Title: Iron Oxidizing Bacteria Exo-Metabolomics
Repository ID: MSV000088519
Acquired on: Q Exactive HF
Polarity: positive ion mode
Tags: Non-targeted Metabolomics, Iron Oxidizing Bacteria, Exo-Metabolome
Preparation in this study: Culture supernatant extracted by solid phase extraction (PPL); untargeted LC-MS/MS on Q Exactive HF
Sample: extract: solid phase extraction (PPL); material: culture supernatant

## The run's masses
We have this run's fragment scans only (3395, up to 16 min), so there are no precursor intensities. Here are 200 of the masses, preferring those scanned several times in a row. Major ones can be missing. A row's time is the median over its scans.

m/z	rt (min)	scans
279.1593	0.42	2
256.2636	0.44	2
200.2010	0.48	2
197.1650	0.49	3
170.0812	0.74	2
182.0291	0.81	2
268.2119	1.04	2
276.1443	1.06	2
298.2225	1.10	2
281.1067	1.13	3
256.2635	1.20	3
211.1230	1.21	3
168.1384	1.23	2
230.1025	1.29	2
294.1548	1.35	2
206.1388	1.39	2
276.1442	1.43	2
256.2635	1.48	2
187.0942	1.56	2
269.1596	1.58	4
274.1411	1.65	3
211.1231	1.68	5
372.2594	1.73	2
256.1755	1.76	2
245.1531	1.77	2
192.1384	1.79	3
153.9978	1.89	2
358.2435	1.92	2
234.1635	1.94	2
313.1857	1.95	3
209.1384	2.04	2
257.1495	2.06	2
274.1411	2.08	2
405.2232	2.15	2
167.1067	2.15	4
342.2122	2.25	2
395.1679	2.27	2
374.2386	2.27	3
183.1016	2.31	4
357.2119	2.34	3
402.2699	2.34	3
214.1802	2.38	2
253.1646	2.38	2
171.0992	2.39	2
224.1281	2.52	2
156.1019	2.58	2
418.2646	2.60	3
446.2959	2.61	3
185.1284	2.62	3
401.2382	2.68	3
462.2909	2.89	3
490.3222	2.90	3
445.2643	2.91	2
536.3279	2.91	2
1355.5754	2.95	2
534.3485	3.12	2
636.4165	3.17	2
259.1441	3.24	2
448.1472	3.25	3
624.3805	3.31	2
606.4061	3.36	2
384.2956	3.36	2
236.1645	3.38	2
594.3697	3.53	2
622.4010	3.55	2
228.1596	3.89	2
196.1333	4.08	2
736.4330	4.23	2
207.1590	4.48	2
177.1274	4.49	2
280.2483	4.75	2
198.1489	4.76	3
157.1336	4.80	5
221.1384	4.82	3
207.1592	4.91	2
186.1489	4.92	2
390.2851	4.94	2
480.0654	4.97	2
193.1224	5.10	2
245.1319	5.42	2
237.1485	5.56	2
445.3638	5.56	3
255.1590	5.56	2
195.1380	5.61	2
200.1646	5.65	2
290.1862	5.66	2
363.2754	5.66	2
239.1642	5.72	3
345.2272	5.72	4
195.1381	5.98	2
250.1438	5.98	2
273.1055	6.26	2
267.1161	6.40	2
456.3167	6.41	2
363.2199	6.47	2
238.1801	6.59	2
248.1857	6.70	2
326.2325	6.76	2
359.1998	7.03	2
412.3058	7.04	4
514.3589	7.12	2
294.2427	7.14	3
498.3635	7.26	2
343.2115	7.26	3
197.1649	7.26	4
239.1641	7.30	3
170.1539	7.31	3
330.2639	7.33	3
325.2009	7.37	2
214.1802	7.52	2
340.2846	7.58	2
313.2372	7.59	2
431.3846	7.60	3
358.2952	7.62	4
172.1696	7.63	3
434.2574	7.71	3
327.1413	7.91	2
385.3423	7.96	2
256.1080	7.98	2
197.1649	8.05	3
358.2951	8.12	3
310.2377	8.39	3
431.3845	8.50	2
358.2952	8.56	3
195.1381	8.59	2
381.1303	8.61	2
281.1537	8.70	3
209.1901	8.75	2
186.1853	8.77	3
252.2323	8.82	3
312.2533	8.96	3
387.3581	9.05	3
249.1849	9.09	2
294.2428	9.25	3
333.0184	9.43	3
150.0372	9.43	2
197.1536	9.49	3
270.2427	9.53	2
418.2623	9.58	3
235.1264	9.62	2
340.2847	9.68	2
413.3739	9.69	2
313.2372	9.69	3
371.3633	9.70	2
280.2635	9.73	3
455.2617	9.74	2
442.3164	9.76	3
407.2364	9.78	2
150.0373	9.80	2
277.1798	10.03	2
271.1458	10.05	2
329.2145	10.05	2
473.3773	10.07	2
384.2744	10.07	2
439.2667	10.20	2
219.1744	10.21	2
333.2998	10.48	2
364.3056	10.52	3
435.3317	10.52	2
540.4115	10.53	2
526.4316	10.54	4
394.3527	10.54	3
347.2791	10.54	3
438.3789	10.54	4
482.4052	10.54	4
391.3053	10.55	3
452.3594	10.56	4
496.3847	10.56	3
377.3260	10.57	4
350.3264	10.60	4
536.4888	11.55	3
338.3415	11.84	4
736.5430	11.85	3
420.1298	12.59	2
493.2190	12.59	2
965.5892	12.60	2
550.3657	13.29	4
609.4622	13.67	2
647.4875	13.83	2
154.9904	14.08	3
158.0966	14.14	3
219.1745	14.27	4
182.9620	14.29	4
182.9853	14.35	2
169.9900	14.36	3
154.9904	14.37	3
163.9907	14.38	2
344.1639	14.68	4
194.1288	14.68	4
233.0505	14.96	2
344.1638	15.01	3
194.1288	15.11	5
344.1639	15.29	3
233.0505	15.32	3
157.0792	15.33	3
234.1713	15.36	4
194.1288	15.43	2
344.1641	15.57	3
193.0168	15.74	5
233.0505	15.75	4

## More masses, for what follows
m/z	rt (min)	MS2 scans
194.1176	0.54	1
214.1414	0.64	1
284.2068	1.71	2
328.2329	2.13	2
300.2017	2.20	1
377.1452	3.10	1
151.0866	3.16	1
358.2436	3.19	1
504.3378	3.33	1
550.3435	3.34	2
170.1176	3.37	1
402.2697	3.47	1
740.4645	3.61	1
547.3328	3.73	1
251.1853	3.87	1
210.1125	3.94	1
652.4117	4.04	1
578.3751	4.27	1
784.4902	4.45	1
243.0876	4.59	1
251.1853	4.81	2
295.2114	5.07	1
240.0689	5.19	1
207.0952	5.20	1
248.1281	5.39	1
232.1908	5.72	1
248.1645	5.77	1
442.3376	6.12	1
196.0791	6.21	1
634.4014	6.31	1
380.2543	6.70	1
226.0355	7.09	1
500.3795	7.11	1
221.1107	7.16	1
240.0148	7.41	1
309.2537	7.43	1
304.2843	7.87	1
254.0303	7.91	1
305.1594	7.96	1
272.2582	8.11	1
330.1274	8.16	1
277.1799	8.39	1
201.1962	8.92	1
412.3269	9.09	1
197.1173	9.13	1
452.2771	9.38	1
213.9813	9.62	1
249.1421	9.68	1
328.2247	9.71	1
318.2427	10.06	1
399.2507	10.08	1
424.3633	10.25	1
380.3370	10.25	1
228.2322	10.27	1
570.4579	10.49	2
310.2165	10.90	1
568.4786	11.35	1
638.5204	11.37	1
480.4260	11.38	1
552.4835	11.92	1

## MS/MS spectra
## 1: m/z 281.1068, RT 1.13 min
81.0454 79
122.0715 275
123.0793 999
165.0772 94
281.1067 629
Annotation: [M+H]+ of C12H16N4O2S; best candidate, uncertain: Cc1ncc(Cn2c(C)c(CCO)sc2=O)c(N)n1.
Peak assignments:
  81.0454 C4H5N2+
  122.0715 C6H8N3+
  123.0793 C6H9N3+•
  165.0772 C7H9N4O+
  281.1067 C12H17N4O2S+ (precursor)
Structure candidates for C12H16N4O2S [M+H]+, most likely first:
  0.66 Cc1ncc(Cn2c(C)c(CCO)sc2=O)c(N)n1
  0.34 other

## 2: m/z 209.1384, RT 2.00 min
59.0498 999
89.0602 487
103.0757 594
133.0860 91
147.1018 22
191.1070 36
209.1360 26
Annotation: [M+H]+ of C9H20O5, probably COCCOCCOCCOCCO. Likely class: Organooxygen compounds.
Peak assignments:
  59.0498 C3H7O+
  89.0602 C4H9O2+
  103.0757 C5H11O2+ (*CCOCCOC)
  133.0860 C6H13O3+ (loss of C3H8O2)
Structure candidates for C9H20O5 [M+H]+, most likely first:
  0.82 COCCOCCOCCOCCO
  0.18 other

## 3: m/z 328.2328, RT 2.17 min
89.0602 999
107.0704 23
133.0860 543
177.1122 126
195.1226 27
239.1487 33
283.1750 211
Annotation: [M+NH4]+ of C14H30O7; best candidate, uncertain: CCOCCOCCOCCOCCOCCOCCO. Likely class: Organooxygen compounds.
Peak assignments:
  89.0602 C4H9O2+
  133.0860 C6H13O3+
  177.1122 C8H17O4+
  283.1750 C12H27O7+ (loss of C2H7N)
Structure candidates for C14H30O7 [M+NH4]+, most likely first:
  0.62 CCOCCOCCOCCOCCOCCOCCO
  0.38 other

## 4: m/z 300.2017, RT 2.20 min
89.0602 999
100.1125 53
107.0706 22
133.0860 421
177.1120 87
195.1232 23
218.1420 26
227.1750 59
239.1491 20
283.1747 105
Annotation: Hexaethylene glycol, OCCOCCOCCOCCOCCOCCO; C12H26O7, [M+NH4]+. No standard was run. Likely class: Organooxygen compounds.
Peak assignments:
  89.0602 C4H9O2+ (*CCOCCO)
  133.0860 C6H13O3+ (*CCOCCOCCO)
Structure candidates for C12H26O7 [M+NH4]+, most likely first:
  0.93 Hexaethylene glycol, OCCOCCOCCOCCOCCOCCO
  0.07 other

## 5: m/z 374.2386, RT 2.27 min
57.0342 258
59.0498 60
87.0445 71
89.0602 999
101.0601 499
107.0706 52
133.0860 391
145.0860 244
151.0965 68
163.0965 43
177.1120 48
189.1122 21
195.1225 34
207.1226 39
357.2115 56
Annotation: Tentatively 1,3-bis[2-[2-(2-hydroxyethoxy)ethoxy]ethoxy]propan-2-ol, OCCOCCOCCOCC(O)COCCOCCOCCO or a related isomer (C15H32O9, [M+NH4]+). Likely class: Glycerolipids.
Peak assignments:
  57.0342 C3H5O+
  59.0498 C3H7O+
  87.0445 C4H7O2+
  89.0602 C4H9O2+
  101.0601 C5H9O2+
  107.0706 C4H11O3+
  133.0860 C6H13O3+
  145.0860 C7H13O3+
  151.0965 C6H15O4+
  163.0965 C7H15O4+
  177.1120 C8H17O4+
Structure candidates for C15H32O9 [M+NH4]+, most likely first:
  0.32 1,3-bis[2-[2-(2-hydroxyethoxy)ethoxy]ethoxy]propan-2-ol, OCCOCCOCCOCC(O)COCCOCCOCCO
  0.07 OCCOCCOCC(COCCOCCO)OCCOCCO
  0.04 OCCOCCOCCOCCOCCOCCOCC(O)CO
  0.57 other

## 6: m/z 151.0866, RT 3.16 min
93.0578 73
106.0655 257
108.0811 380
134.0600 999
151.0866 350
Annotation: [M+H]+ of C8H10N2O; best candidate, uncertain: 1-methyl-1-phenylurea, CN(C(N)=O)c1ccccc1. Likely class: Benzene and substituted derivatives.
Peak assignments:
  106.0655 C7H8N+ (loss of CH3NO)
  108.0811 C7H10N+ (loss of HNCO)
  134.0600 C8H8NO+ (loss of NH3)
  151.0866 C8H11N2O+ (precursor)
Structure candidates for C8H10N2O [M+H]+, most likely first:
  0.54 1-methyl-1-phenylurea, CN(C(N)=O)c1ccccc1
  0.46 other

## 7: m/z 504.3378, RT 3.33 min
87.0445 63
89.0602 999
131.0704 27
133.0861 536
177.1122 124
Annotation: [M+NH4]+ of C22H46O11; best candidate, uncertain: CCOCCOCCOCCOCCOCCOCCOCCOCCOCCOCCO. Likely class: Organooxygen compounds.
Peak assignments:
  87.0445 C4H7O2+
  89.0602 C4H9O2+
  133.0861 C6H13O3+
  177.1122 C8H17O4+
Structure candidates for C22H46O11 [M+NH4]+, most likely first:
  0.64 CCOCCOCCOCCOCCOCCOCCOCCOCCOCCOCCO
  0.03 OCCOCCOCCOCCOCCCCOCCOCCOCCOCCOCCO
  0.33 other

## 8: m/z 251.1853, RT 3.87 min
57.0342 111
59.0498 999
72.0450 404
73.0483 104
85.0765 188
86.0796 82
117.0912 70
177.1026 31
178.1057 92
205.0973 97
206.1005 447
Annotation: [M+H]+ of C12H26O5, probably Tetrapropylene glycol, CC(O)COC(C)COC(C)COC(C)CO.

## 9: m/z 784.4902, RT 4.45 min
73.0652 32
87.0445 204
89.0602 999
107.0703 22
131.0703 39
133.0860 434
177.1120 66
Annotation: [M+NH4]+ of C34H70O18, probably HO-PEG17-OH, OCCOCCOCCOCCOCCOCCOCCOCCOCCOCCOCCOCCOCCOCCOCCOCCOCCO. Likely class: Organooxygen compounds.
Peak assignments:
  87.0445 C4H7O2+
  89.0602 C4H9O2+ (*CCOCCO)
  133.0860 C6H13O3+ (*CCOCCOCCO)
  177.1120 C8H17O4+ (*CCOCCOCCOCCO)
Structure candidates for C34H70O18 [M+NH4]+, most likely first:
  0.87 HO-PEG17-OH, OCCOCCOCCOCCOCCOCCOCCOCCOCCOCCOCCOCCOCCOCCOCCOCCOCCO
  0.13 other

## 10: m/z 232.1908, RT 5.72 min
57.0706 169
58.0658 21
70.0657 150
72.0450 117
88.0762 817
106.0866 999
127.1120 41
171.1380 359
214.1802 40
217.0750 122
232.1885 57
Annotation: [M+H]+ of C12H25NO3, probably N,N-bis(2-hydroxyethyl)octanamide, CCCCCCCC(=O)N(CCO)CCO. Likely class: Fatty Acyls.
Peak assignments:
  57.0706 C4H9+ (*CCCC)
  70.0657 C4H8N+
  72.0450 C3H6NO+
  88.0762 C4H10NO+
  106.0866 C4H12NO2+ (*N(CCO)CCO)
  127.1120 C8H15O+ (*C(=O)CCCCCCC)
  171.1380 C10H19O2+ (loss of C2H7NO)
  214.1802 C12H24NO2+ (loss of H2O)
Structure candidates for C12H25NO3 [M+H]+, most likely first:
  0.76 N,N-bis(2-hydroxyethyl)octanamide, CCCCCCCC(=O)N(CCO)CCO
  0.24 other

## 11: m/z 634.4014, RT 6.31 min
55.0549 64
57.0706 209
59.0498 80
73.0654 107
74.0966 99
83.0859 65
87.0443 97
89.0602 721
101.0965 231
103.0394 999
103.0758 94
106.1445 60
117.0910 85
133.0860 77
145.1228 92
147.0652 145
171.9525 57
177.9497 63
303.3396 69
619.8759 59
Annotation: [M+NH4]+ of C28H56O14; best candidate, uncertain: CCCCOCCOCCOCCOCCOCCOCCOCCOCCOCCOCCOCCOCC(=O)O. Likely class: Carboxylic acids and derivatives.
Peak assignments:
  55.0549 C4H7+
  57.0706 C4H9+
  59.0498 C3H7O+
  73.0654 C4H9O+
  83.0859 C6H11+
  87.0443 C4H7O2+
  89.0602 C4H9O2+
  101.0965 C6H13O+
  103.0394 C4H7O3+
  103.0758 C5H11O2+
  117.0910 C6H13O2+
  133.0860 C6H13O3+
  145.1228 C8H17O2+
  147.0652 C6H11O4+
Structure candidates for C28H56O14 [M+NH4]+, most likely first:
  0.65 CCCCOCCOCCOCCOCCOCCOCCOCCOCCOCCOCCOCCOCC(=O)O
  0.35 other

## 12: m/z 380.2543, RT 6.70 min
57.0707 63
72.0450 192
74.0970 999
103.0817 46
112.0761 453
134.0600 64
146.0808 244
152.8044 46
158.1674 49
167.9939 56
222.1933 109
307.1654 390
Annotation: Celiprolol, CCN(CC)C(=O)Nc1ccc(OCC(O)CNC(C)(C)C)c(C(C)=O)c1; C20H33N3O4, [M+H]+. No standard was run.
Peak assignments:
  57.0707 C4H9+ (*C(C)(C)C)
  72.0450 C3H6NO+
  74.0970 C4H12N+
  112.0761 C6H10NO+
  134.0600 C8H8NO+
  146.0808 C6H12NO3+
  307.1654 C16H23N2O4+ (loss of C4H11N)
Structure candidates for C20H33N3O4 [M+H]+, most likely first:
  0.92 Celiprolol, CCN(CC)C(=O)Nc1ccc(OCC(O)CNC(C)(C)C)c(C(C)=O)c1
  0.08 other

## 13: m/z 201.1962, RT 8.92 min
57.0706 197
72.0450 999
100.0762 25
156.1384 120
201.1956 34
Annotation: [M+H]+ of C11H24N2O, probably 1,1-dibutyl-3,3-dimethylurea, CCCCN(CCCC)C(=O)N(C)C. Likely class: Organic carbonic acids and derivatives.
Peak assignments:
  57.0706 C4H9+ (*CCCC)
  72.0450 C3H6NO+
  156.1384 C9H18NO+ (loss of C2H7N)
  201.1956 C11H25N2O+ (precursor)
Structure candidates for C11H24N2O [M+H]+, most likely first:
  0.77 1,1-dibutyl-3,3-dimethylurea, CCCCN(CCCC)C(=O)N(C)C
  0.23 other

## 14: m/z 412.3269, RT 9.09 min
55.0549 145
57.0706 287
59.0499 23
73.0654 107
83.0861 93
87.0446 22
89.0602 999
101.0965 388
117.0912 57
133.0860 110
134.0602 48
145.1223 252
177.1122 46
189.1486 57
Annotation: [M+NH4]+ of C20H42O7; best candidate, uncertain: CCCCOCCOCCOCCOCCOCCOCCOCCCC. Likely class: Organooxygen compounds.
Peak assignments:
  55.0549 C4H7+
  57.0706 C4H9+
  73.0654 C4H9O+
  83.0861 C6H11+
  89.0602 C4H9O2+
  101.0965 C6H13O+
  117.0912 C6H13O2+
  133.0860 C6H13O3+
  145.1223 C8H17O2+
  177.1122 C8H17O4+
  189.1486 C10H21O3+
Structure candidates for C20H42O7 [M+NH4]+, most likely first:
  0.70 CCCCOCCOCCOCCOCCOCCOCCOCCCC
  0.30 other

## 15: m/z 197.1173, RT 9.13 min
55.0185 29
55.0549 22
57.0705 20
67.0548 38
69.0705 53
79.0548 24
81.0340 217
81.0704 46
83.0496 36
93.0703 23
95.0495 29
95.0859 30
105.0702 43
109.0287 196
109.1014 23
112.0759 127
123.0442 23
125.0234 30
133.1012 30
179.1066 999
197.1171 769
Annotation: [M+H]+ of C11H16O3; best candidate, uncertain: 5-hexylfuran-2-carboxylic acid, CCCCCCc1ccc(C(=O)O)o1.
Peak assignments:
  69.0705 C5H9+
  81.0340 C5H5O+
  81.0704 C6H9+
  105.0702 C8H9+ (loss of C3H8O3)
  109.0287 C6H5O2+ (loss of C5H12O)
  179.1066 C11H15O2+ (loss of H2O)
  197.1171 C11H17O3+ (precursor)
Structure candidates for C11H16O3 [M+H]+, most likely first:
  0.64 5-hexylfuran-2-carboxylic acid, CCCCCCc1ccc(C(=O)O)o1
  0.04 5-hexylfuran-3-carboxylic acid, CCCCCCc1cc(C(=O)O)co1
  0.32 other

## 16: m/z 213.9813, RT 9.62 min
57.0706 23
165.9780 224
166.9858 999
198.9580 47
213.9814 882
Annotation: [M+H]+ of C8H7NS3; best candidate, uncertain: 2-(methyldisulfanyl)-1,3-benzothiazole, CSSc1nc2ccccc2s1. Likely class: Benzothiazoles.
Peak assignments:
  165.9780 C7H4NS2+ (loss of CH4S)
  166.9858 C7H5NS2+•
  213.9814 C8H8NS3+ (precursor)
Structure candidates for C8H7NS3 [M+H]+, most likely first:
  0.54 2-(methyldisulfanyl)-1,3-benzothiazole, CSSc1nc2ccccc2s1
  0.46 other

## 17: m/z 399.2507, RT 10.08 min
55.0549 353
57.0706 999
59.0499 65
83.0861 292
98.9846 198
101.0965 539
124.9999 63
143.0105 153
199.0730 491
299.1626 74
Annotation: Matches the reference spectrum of Tri(butoxyethyl)phosphate. Formula C18H39O7P, ion [M+H]+, structure CCCCOCCOP(=O)(OCCOCCCC)OCCOCCCC. Belongs to Organic acids and derivatives / Organic phosphoric acids and derivatives.
Peak assignments:
  55.0549 C4H7+
  57.0706 C4H9+
  59.0499 C3H7O+
  83.0861 C6H11+
  98.9846 H4O4P+
  101.0965 C6H13O+
  124.9999 C2H6O4P+
  143.0105 C2H8O5P+
  199.0730 C6H16O5P+
  299.1626 C12H28O6P+

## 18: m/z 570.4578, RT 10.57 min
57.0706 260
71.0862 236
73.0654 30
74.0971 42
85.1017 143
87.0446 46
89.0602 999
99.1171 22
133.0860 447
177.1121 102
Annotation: Tentatively CCCCCCCCCCCCCOCCOCCOCCOCCOCCOCCOCCOCCO or a related isomer (C29H60O9, [M+NH4]+). Likely class: Organooxygen compounds.
Peak assignments:
  57.0706 C4H9+
  71.0862 C5H11+
  85.1017 C6H13+
  87.0446 C4H7O2+
  89.0602 C4H9O2+
  133.0860 C6H13O3+
  177.1121 C8H17O4+
Structure candidates for C29H60O9 [M+NH4]+, most likely first:
  0.41 CCCCCCCCCCCCCOCCOCCOCCOCCOCCOCCOCCOCCO
  0.10 CC(C)CCCCCCCCCCOCCOCCOCCOCCOCCOCCOCCOCCO
  0.49 other

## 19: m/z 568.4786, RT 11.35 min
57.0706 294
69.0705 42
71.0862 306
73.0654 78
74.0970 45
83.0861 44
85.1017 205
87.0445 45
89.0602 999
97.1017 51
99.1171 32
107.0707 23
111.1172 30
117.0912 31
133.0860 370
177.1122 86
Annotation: Tentatively CCCCCCCCCCCCOCCOCCOCCOCCOCCOCCOCCOCCCC or a related isomer (C30H62O8, [M+NH4]+). Likely class: Organooxygen compounds.
Peak assignments:
  57.0706 C4H9+
  69.0705 C5H9+
  71.0862 C5H11+
  73.0654 C4H9O+
  83.0861 C6H11+
  85.1017 C6H13+
  87.0445 C4H7O2+
  97.1017 C7H13+

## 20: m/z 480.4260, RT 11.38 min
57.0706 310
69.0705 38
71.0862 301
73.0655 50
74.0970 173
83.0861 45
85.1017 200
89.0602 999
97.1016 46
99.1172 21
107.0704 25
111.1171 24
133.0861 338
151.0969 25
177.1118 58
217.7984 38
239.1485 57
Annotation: Tentatively 2-[2-[2-[2-(2-hexadecoxyethoxy)ethoxy]ethoxy]ethoxy]ethanol, CCCCCCCCCCCCCCCCOCCOCCOCCOCCOCCO or a related isomer (C26H54O6, [M+NH4]+). Likely class: Organooxygen compounds.
Peak assignments:
  57.0706 C4H9+
  71.0862 C5H11+
  73.0655 C4H9O+
  83.0861 C6H11+
  85.1017 C6H13+
  97.1016 C7H13+

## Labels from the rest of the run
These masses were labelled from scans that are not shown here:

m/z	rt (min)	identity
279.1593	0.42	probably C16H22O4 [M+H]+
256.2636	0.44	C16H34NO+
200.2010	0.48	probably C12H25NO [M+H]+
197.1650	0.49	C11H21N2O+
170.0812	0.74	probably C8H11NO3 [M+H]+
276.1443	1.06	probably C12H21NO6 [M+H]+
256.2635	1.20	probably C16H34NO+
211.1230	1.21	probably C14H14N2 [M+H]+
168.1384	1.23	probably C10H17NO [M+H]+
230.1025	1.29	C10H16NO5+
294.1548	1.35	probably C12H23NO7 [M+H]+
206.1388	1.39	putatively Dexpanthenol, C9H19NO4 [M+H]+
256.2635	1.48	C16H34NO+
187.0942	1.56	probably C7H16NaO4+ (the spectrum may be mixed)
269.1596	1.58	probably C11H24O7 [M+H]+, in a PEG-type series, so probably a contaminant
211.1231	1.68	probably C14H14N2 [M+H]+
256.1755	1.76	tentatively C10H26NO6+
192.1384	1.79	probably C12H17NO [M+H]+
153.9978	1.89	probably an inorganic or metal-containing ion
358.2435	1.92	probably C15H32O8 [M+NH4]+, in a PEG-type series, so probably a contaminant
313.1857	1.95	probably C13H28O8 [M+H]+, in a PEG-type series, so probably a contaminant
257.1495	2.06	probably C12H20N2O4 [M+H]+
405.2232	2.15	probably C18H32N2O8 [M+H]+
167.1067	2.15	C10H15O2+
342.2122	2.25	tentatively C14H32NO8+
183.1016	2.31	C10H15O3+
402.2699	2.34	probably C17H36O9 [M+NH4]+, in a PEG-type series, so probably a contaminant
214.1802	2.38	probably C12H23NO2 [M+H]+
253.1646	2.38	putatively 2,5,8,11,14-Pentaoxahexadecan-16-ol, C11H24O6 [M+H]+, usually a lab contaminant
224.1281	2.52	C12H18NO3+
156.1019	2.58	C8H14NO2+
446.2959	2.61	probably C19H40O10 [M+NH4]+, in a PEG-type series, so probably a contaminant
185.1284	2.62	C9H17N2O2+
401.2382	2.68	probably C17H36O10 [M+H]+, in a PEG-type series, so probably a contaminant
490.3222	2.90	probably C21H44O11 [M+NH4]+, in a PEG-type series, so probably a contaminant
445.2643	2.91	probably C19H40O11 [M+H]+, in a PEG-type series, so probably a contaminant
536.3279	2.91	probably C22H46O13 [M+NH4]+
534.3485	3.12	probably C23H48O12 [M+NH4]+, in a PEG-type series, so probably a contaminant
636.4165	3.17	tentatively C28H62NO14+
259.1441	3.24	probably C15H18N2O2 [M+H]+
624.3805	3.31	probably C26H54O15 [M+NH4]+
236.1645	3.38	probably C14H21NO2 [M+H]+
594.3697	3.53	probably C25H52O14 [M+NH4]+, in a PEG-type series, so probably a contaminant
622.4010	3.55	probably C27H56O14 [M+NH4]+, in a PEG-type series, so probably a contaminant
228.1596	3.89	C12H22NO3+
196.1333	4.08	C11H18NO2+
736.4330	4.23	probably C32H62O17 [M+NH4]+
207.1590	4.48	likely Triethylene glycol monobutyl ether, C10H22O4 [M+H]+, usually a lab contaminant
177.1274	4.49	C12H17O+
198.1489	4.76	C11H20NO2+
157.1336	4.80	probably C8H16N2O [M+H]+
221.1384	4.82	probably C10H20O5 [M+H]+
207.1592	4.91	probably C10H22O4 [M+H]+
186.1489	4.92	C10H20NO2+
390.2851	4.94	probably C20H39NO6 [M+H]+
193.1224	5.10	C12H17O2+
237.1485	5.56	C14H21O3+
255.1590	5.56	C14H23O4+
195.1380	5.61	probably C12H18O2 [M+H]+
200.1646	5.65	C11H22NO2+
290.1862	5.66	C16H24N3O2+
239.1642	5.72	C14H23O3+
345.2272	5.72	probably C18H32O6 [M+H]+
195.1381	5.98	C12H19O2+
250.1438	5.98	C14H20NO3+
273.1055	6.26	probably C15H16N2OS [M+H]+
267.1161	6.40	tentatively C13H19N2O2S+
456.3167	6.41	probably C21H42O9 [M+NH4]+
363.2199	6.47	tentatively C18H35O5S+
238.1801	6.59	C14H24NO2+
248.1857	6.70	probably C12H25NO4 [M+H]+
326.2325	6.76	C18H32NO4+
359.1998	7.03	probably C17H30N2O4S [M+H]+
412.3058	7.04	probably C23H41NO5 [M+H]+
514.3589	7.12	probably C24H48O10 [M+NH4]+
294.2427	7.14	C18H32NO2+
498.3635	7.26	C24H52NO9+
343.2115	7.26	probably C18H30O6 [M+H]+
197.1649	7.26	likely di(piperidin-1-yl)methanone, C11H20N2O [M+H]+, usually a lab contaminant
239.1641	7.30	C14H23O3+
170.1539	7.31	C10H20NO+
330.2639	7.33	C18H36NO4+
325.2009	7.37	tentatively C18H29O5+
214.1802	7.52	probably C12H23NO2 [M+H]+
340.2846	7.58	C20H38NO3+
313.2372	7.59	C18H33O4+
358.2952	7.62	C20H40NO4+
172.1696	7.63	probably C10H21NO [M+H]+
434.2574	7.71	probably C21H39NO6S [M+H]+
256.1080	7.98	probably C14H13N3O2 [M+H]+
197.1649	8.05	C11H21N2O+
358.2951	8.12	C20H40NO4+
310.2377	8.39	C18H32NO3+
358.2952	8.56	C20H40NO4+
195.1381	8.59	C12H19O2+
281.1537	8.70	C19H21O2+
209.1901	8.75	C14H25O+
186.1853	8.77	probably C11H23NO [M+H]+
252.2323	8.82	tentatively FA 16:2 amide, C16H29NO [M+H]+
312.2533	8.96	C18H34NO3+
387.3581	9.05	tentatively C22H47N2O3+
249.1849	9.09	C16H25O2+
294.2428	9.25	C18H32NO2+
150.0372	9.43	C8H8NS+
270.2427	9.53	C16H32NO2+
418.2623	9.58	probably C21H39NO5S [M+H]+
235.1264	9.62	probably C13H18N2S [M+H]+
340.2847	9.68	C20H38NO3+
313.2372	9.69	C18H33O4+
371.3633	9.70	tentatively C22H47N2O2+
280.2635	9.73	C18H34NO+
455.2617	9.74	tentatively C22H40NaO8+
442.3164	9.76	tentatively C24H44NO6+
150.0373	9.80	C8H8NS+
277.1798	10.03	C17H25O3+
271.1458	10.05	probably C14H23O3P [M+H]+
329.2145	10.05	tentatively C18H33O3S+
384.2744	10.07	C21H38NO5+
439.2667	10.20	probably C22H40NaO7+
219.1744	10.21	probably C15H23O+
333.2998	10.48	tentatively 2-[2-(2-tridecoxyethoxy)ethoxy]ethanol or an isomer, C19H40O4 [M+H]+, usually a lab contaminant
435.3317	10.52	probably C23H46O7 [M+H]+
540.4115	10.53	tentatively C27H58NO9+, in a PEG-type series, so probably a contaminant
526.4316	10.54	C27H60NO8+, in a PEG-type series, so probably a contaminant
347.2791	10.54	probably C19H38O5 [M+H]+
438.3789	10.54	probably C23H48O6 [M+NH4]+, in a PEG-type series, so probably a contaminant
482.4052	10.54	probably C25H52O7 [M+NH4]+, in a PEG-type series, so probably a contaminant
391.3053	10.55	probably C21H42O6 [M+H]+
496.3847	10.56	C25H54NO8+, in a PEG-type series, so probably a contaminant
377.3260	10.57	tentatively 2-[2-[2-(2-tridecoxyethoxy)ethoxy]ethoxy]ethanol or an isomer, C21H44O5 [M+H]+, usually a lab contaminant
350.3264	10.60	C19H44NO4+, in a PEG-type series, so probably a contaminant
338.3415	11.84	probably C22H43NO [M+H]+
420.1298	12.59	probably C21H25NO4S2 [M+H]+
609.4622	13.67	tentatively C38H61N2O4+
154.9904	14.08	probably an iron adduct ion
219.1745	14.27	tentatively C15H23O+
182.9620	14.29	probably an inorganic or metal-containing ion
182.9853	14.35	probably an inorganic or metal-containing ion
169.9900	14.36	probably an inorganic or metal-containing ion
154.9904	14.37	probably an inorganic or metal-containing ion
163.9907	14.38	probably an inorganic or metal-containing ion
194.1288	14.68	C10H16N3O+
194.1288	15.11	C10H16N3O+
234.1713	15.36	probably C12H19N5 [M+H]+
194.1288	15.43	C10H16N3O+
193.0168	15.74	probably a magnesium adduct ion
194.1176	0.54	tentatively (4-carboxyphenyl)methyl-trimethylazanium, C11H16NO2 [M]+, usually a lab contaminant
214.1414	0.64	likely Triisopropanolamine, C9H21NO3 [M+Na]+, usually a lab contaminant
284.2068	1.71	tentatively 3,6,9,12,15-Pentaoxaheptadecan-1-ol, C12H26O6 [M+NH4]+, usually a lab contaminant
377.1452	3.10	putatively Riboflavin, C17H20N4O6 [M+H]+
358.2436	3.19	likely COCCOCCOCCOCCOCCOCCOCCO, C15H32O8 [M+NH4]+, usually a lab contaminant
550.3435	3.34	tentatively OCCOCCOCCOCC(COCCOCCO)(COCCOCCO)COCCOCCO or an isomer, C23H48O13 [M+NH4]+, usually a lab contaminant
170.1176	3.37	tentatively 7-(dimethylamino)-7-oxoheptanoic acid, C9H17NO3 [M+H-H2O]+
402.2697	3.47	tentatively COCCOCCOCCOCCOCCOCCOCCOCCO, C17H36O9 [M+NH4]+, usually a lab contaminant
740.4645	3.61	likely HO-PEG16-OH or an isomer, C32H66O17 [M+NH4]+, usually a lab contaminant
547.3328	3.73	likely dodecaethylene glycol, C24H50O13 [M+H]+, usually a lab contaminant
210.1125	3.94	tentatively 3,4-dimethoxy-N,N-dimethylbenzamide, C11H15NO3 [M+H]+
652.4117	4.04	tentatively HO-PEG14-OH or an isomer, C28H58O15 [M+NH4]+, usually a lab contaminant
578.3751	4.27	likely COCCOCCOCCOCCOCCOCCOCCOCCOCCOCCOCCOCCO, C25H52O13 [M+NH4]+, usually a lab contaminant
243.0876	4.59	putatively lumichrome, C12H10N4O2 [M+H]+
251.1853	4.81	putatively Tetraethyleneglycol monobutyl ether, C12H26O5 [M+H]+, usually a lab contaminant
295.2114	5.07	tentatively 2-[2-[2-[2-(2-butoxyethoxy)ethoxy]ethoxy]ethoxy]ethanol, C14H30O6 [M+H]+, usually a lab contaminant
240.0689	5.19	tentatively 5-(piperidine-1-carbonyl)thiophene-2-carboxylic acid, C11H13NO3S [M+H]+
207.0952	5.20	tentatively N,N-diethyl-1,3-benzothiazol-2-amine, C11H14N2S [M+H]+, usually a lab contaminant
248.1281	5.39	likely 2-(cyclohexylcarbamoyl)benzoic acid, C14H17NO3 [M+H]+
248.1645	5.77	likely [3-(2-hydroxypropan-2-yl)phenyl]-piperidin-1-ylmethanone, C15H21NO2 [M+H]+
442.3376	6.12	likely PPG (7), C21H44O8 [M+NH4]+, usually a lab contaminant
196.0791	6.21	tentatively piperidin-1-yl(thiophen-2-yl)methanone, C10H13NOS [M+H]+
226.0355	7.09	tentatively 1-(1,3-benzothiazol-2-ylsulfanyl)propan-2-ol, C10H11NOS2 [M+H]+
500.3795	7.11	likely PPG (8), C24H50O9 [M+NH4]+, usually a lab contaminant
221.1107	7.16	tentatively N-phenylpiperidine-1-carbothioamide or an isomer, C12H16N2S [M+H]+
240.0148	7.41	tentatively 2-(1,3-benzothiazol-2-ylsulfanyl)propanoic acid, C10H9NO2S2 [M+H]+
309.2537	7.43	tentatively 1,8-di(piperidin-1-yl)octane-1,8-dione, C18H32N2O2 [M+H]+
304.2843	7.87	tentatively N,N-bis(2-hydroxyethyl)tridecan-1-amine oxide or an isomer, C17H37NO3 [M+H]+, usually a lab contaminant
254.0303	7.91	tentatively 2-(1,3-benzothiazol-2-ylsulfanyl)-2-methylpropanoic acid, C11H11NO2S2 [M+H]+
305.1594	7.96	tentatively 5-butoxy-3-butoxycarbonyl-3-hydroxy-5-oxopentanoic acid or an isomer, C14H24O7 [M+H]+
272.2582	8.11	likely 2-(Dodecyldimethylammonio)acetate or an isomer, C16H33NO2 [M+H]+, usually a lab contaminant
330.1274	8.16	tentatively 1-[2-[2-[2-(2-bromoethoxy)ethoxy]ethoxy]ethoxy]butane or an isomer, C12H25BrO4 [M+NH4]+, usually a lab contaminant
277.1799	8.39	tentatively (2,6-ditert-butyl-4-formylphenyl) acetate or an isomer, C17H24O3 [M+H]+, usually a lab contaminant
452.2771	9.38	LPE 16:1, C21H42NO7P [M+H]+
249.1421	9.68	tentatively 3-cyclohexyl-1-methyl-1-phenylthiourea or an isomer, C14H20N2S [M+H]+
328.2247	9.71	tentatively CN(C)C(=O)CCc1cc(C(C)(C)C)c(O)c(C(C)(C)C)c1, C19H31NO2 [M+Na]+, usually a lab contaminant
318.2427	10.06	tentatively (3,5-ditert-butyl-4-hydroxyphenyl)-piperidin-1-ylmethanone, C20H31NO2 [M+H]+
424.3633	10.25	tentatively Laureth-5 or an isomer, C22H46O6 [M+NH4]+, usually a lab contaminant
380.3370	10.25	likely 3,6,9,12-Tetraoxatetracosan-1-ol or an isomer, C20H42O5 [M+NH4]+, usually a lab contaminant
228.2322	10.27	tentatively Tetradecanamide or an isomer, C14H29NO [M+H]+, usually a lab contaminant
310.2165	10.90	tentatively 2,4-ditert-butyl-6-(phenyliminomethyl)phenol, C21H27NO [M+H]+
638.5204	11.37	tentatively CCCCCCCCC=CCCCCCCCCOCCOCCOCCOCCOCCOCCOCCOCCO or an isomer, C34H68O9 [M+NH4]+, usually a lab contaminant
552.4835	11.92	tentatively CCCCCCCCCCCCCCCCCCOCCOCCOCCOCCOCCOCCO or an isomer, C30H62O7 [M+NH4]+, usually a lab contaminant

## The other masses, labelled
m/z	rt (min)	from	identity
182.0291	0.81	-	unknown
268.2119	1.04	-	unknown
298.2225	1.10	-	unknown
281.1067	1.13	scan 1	tentatively Cc1ncc(Cn2c(C)c(CCO)sc2=O)c(N)n1, C12H16N4O2S [M+H]+
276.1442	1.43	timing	probably [M+H-H2O]+ of the molecule that gives 294.1548 (C12H23NO7)
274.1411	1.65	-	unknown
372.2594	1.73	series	likely a PEG-type polymer or detergent, in a series 44.026 Da apart in neutral mass
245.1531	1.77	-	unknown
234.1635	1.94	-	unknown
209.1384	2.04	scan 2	likely COCCOCCOCCOCCO, C9H20O5 [M+H]+, usually a lab contaminant
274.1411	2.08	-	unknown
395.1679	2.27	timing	probably [M+K]+ of the molecule that gives 374.2386 (C15H32O9), usually a lab contaminant
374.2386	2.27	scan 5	tentatively 1,3-bis[2-[2-(2-hydroxyethoxy)ethoxy]ethoxy]propan-2-ol or an isomer, C15H32O9 [M+NH4]+, usually a lab contaminant
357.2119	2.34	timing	probably [M+H]+ of the molecule that gives 374.2386 (C15H32O9), usually a lab contaminant
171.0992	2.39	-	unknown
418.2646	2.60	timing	probably [M+NH4]+ of the molecule that gives 401.2382 (C17H36O10), in a PEG-type series, so probably a contaminant
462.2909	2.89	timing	probably [M+NH4]+ of the molecule that gives 445.2643 (C19H40O11), in a PEG-type series, so probably a contaminant
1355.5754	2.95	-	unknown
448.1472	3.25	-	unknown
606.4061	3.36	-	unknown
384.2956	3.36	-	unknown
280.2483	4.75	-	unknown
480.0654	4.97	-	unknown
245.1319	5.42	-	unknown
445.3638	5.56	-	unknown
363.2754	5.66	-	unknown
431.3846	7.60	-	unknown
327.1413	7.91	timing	probably [M+Na]+ of the molecule that gives 305.1594 (C14H24O7)
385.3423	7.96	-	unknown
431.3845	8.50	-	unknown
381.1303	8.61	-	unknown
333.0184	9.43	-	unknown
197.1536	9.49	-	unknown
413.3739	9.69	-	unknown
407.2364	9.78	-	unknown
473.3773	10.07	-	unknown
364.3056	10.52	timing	probably [M+NH4]+ of the molecule that gives 347.2791 (C19H38O5)
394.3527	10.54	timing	probably [M+NH4]+ of the molecule that gives 377.3260 (C21H44O5), usually a lab contaminant
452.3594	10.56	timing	probably [M+NH4]+ of the molecule that gives 435.3317 (C23H46O7)
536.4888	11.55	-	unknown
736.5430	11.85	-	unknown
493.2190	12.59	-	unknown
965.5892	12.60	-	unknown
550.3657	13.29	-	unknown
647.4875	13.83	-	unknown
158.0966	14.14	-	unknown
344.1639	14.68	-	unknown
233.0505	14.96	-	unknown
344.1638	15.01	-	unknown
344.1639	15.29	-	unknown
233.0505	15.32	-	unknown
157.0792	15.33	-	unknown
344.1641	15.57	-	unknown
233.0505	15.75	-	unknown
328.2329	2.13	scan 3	tentatively CCOCCOCCOCCOCCOCCOCCO, C14H30O7 [M+NH4]+, usually a lab contaminant
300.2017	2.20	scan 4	Hexaethylene glycol, C12H26O7 [M+NH4]+, usually a lab contaminant
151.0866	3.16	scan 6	tentatively 1-methyl-1-phenylurea, C8H10N2O [M+H]+
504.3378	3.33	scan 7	tentatively CCOCCOCCOCCOCCOCCOCCOCCOCCOCCOCCO, C22H46O11 [M+NH4]+, usually a lab contaminant
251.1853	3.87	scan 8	likely Tetrapropylene glycol, C12H26O5 [M+H]+, usually a lab contaminant
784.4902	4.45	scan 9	likely HO-PEG17-OH, C34H70O18 [M+NH4]+, usually a lab contaminant
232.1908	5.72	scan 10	likely N,N-bis(2-hydroxyethyl)octanamide, C12H25NO3 [M+H]+, usually a lab contaminant
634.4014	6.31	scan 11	tentatively CCCCOCCOCCOCCOCCOCCOCCOCCOCCOCCOCCOCCOCC(=O)O, C28H56O14 [M+NH4]+, usually a lab contaminant
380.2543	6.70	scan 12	Celiprolol, C20H33N3O4 [M+H]+
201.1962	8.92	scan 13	likely 1,1-dibutyl-3,3-dimethylurea, C11H24N2O [M+H]+
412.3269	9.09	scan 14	tentatively CCCCOCCOCCOCCOCCOCCOCCOCCCC, C20H42O7 [M+NH4]+, usually a lab contaminant
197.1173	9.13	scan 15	tentatively 5-hexylfuran-2-carboxylic acid, C11H16O3 [M+H]+
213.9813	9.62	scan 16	tentatively 2-(methyldisulfanyl)-1,3-benzothiazole, C8H7NS3 [M+H]+, usually a lab contaminant
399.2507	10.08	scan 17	putatively Tri(butoxyethyl)phosphate, C18H39O7P [M+H]+, usually a lab contaminant
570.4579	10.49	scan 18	tentatively CCCCCCCCCCCCCOCCOCCOCCOCCOCCOCCOCCOCCO or an isomer, C29H60O9 [M+NH4]+, usually a lab contaminant
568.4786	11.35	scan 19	tentatively CCCCCCCCCCCCOCCOCCOCCOCCOCCOCCOCCOCCCC or an isomer, C30H62O8 [M+NH4]+, usually a lab contaminant
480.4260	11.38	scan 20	tentatively 2-[2-[2-[2-(2-hexadecoxyethoxy)ethoxy]ethoxy]ethoxy]ethanol or an isomer, C26H54O6 [M+NH4]+, usually a lab contaminant

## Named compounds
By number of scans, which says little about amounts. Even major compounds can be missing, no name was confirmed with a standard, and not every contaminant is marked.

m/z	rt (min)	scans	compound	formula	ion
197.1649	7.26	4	likely di(piperidin-1-yl)methanone, usually a lab contaminant	C11H20N2O	[M+H]+
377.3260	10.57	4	tentatively 2-[2-[2-(2-tridecoxyethoxy)ethoxy]ethoxy]ethanol or an isomer, usually a lab contaminant	C21H44O5	[M+H]+
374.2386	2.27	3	tentatively 1,3-bis[2-[2-(2-hydroxyethoxy)ethoxy]ethoxy]propan-2-ol or an isomer, usually a lab contaminant	C15H32O9	[M+NH4]+
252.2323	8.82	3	tentatively FA 16:2 amide	C16H29NO	[M+H]+
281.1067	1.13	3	tentatively Cc1ncc(Cn2c(C)c(CCO)sc2=O)c(N)n1	C12H16N4O2S	[M+H]+
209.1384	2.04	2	likely COCCOCCOCCOCCO, usually a lab contaminant	C9H20O5	[M+H]+
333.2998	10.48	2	tentatively 2-[2-(2-tridecoxyethoxy)ethoxy]ethanol or an isomer, usually a lab contaminant	C19H40O4	[M+H]+
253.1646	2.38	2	putatively 2,5,8,11,14-Pentaoxahexadecan-16-ol, usually a lab contaminant	C11H24O6	[M+H]+
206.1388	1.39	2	putatively Dexpanthenol	C9H19NO4	[M+H]+
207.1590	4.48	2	likely Triethylene glycol monobutyl ether, usually a lab contaminant	C10H22O4	[M+H]+
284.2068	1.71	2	tentatively 3,6,9,12,15-Pentaoxaheptadecan-1-ol, usually a lab contaminant	C12H26O6	[M+NH4]+
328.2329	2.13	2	tentatively CCOCCOCCOCCOCCOCCOCCO, usually a lab contaminant	C14H30O7	[M+NH4]+
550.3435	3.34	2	tentatively OCCOCCOCCOCC(COCCOCCO)(COCCOCCO)COCCOCCO or an isomer, usually a lab contaminant	C23H48O13	[M+NH4]+
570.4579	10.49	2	tentatively CCCCCCCCCCCCCOCCOCCOCCOCCOCCOCCOCCOCCO or an isomer, usually a lab contaminant	C29H60O9	[M+NH4]+
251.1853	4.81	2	putatively Tetraethyleneglycol monobutyl ether, usually a lab contaminant	C12H26O5	[M+H]+
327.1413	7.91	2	tentatively 5-butoxy-3-butoxycarbonyl-3-hydroxy-5-oxopentanoic acid or an isomer	C14H24O7	probably [M+Na]+
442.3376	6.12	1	likely PPG (7), usually a lab contaminant	C21H44O8	[M+NH4]+
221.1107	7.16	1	tentatively N-phenylpiperidine-1-carbothioamide or an isomer	C12H16N2S	[M+H]+
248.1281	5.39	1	likely 2-(cyclohexylcarbamoyl)benzoic acid	C14H17NO3	[M+H]+
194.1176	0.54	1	tentatively (4-carboxyphenyl)methyl-trimethylazanium, usually a lab contaminant	C11H16NO2	[M]+
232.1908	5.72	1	likely N,N-bis(2-hydroxyethyl)octanamide, usually a lab contaminant	C12H25NO3	[M+H]+
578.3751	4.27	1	likely COCCOCCOCCOCCOCCOCCOCCOCCOCCOCCOCCOCCO, usually a lab contaminant	C25H52O13	[M+NH4]+
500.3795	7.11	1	likely PPG (8), usually a lab contaminant	C24H50O9	[M+NH4]+
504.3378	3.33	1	tentatively CCOCCOCCOCCOCCOCCOCCOCCOCCOCCOCCO, usually a lab contaminant	C22H46O11	[M+NH4]+
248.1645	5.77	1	likely [3-(2-hydroxypropan-2-yl)phenyl]-piperidin-1-ylmethanone	C15H21NO2	[M+H]+
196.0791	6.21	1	tentatively piperidin-1-yl(thiophen-2-yl)methanone	C10H13NOS	[M+H]+
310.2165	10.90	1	tentatively 2,4-ditert-butyl-6-(phenyliminomethyl)phenol	C21H27NO	[M+H]+
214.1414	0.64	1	likely Triisopropanolamine, usually a lab contaminant	C9H21NO3	[M+Na]+
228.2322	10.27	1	tentatively Tetradecanamide or an isomer, usually a lab contaminant	C14H29NO	[M+H]+
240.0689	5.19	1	tentatively 5-(piperidine-1-carbonyl)thiophene-2-carboxylic acid	C11H13NO3S	[M+H]+
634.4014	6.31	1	tentatively CCCCOCCOCCOCCOCCOCCOCCOCCOCCOCCOCCOCCOCC(=O)O, usually a lab contaminant	C28H56O14	[M+NH4]+
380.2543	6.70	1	Celiprolol	C20H33N3O4	[M+H]+
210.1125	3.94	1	tentatively 3,4-dimethoxy-N,N-dimethylbenzamide	C11H15NO3	[M+H]+
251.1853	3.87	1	likely Tetrapropylene glycol, usually a lab contaminant	C12H26O5	[M+H]+
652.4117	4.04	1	tentatively HO-PEG14-OH or an isomer, usually a lab contaminant	C28H58O15	[M+NH4]+
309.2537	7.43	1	tentatively 1,8-di(piperidin-1-yl)octane-1,8-dione	C18H32N2O2	[M+H]+
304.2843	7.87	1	tentatively N,N-bis(2-hydroxyethyl)tridecan-1-amine oxide or an isomer, usually a lab contaminant	C17H37NO3	[M+H]+
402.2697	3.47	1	tentatively COCCOCCOCCOCCOCCOCCOCCOCCO, usually a lab contaminant	C17H36O9	[M+NH4]+
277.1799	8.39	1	tentatively (2,6-ditert-butyl-4-formylphenyl) acetate or an isomer, usually a lab contaminant	C17H24O3	[M+H]+
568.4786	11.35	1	tentatively CCCCCCCCCCCCOCCOCCOCCOCCOCCOCCOCCOCCCC or an isomer, usually a lab contaminant	C30H62O8	[M+NH4]+
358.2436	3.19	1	likely COCCOCCOCCOCCOCCOCCOCCO, usually a lab contaminant	C15H32O8	[M+NH4]+
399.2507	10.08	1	putatively Tri(butoxyethyl)phosphate, usually a lab contaminant	C18H39O7P	[M+H]+
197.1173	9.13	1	tentatively 5-hexylfuran-2-carboxylic acid	C11H16O3	[M+H]+
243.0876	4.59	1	putatively lumichrome	C12H10N4O2	[M+H]+
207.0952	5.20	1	tentatively N,N-diethyl-1,3-benzothiazol-2-amine, usually a lab contaminant	C11H14N2S	[M+H]+
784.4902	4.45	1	likely HO-PEG17-OH, usually a lab contaminant	C34H70O18	[M+NH4]+
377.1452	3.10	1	putatively Riboflavin	C17H20N4O6	[M+H]+
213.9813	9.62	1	tentatively 2-(methyldisulfanyl)-1,3-benzothiazole, usually a lab contaminant	C8H7NS3	[M+H]+
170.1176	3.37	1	tentatively 7-(dimethylamino)-7-oxoheptanoic acid	C9H17NO3	[M+H-H2O]+
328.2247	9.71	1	tentatively CN(C)C(=O)CCc1cc(C(C)(C)C)c(O)c(C(C)(C)C)c1, usually a lab contaminant	C19H31NO2	[M+Na]+
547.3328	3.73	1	likely dodecaethylene glycol, usually a lab contaminant	C24H50O13	[M+H]+
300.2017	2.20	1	Hexaethylene glycol, usually a lab contaminant	C12H26O7	[M+NH4]+
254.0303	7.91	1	tentatively 2-(1,3-benzothiazol-2-ylsulfanyl)-2-methylpropanoic acid	C11H11NO2S2	[M+H]+
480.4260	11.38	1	tentatively 2-[2-[2-[2-(2-hexadecoxyethoxy)ethoxy]ethoxy]ethoxy]ethanol or an isomer, usually a lab contaminant	C26H54O6	[M+NH4]+
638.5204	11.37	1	tentatively CCCCCCCCC=CCCCCCCCCOCCOCCOCCOCCOCCOCCOCCOCCO or an isomer, usually a lab contaminant	C34H68O9	[M+NH4]+
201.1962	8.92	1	likely 1,1-dibutyl-3,3-dimethylurea	C11H24N2O	[M+H]+
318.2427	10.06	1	tentatively (3,5-ditert-butyl-4-hydroxyphenyl)-piperidin-1-ylmethanone	C20H31NO2	[M+H]+
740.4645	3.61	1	likely HO-PEG16-OH or an isomer, usually a lab contaminant	C32H66O17	[M+NH4]+
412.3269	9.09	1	tentatively CCCCOCCOCCOCCOCCOCCOCCOCCCC, usually a lab contaminant	C20H42O7	[M+NH4]+
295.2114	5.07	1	tentatively 2-[2-[2-[2-(2-butoxyethoxy)ethoxy]ethoxy]ethoxy]ethanol, usually a lab contaminant	C14H30O6	[M+H]+
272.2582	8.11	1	likely 2-(Dodecyldimethylammonio)acetate or an isomer, usually a lab contaminant	C16H33NO2	[M+H]+
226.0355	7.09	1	tentatively 1-(1,3-benzothiazol-2-ylsulfanyl)propan-2-ol	C10H11NOS2	[M+H]+
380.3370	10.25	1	likely 3,6,9,12-Tetraoxatetracosan-1-ol or an isomer, usually a lab contaminant	C20H42O5	[M+NH4]+
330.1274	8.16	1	tentatively 1-[2-[2-[2-(2-bromoethoxy)ethoxy]ethoxy]ethoxy]butane or an isomer, usually a lab contaminant	C12H25BrO4	[M+NH4]+
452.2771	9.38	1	LPE 16:1	C21H42NO7P	[M+H]+
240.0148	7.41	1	tentatively 2-(1,3-benzothiazol-2-ylsulfanyl)propanoic acid	C10H9NO2S2	[M+H]+
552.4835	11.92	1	tentatively CCCCCCCCCCCCCCCCCCOCCOCCOCCOCCOCCOCCO or an isomer, usually a lab contaminant	C30H62O7	[M+NH4]+
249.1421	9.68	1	tentatively 3-cyclohexyl-1-methyl-1-phenylthiourea or an isomer	C14H20N2S	[M+H]+
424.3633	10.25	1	tentatively Laureth-5 or an isomer, usually a lab contaminant	C22H46O6	[M+NH4]+
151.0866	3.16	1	tentatively 1-methyl-1-phenylurea	C8H10N2O	[M+H]+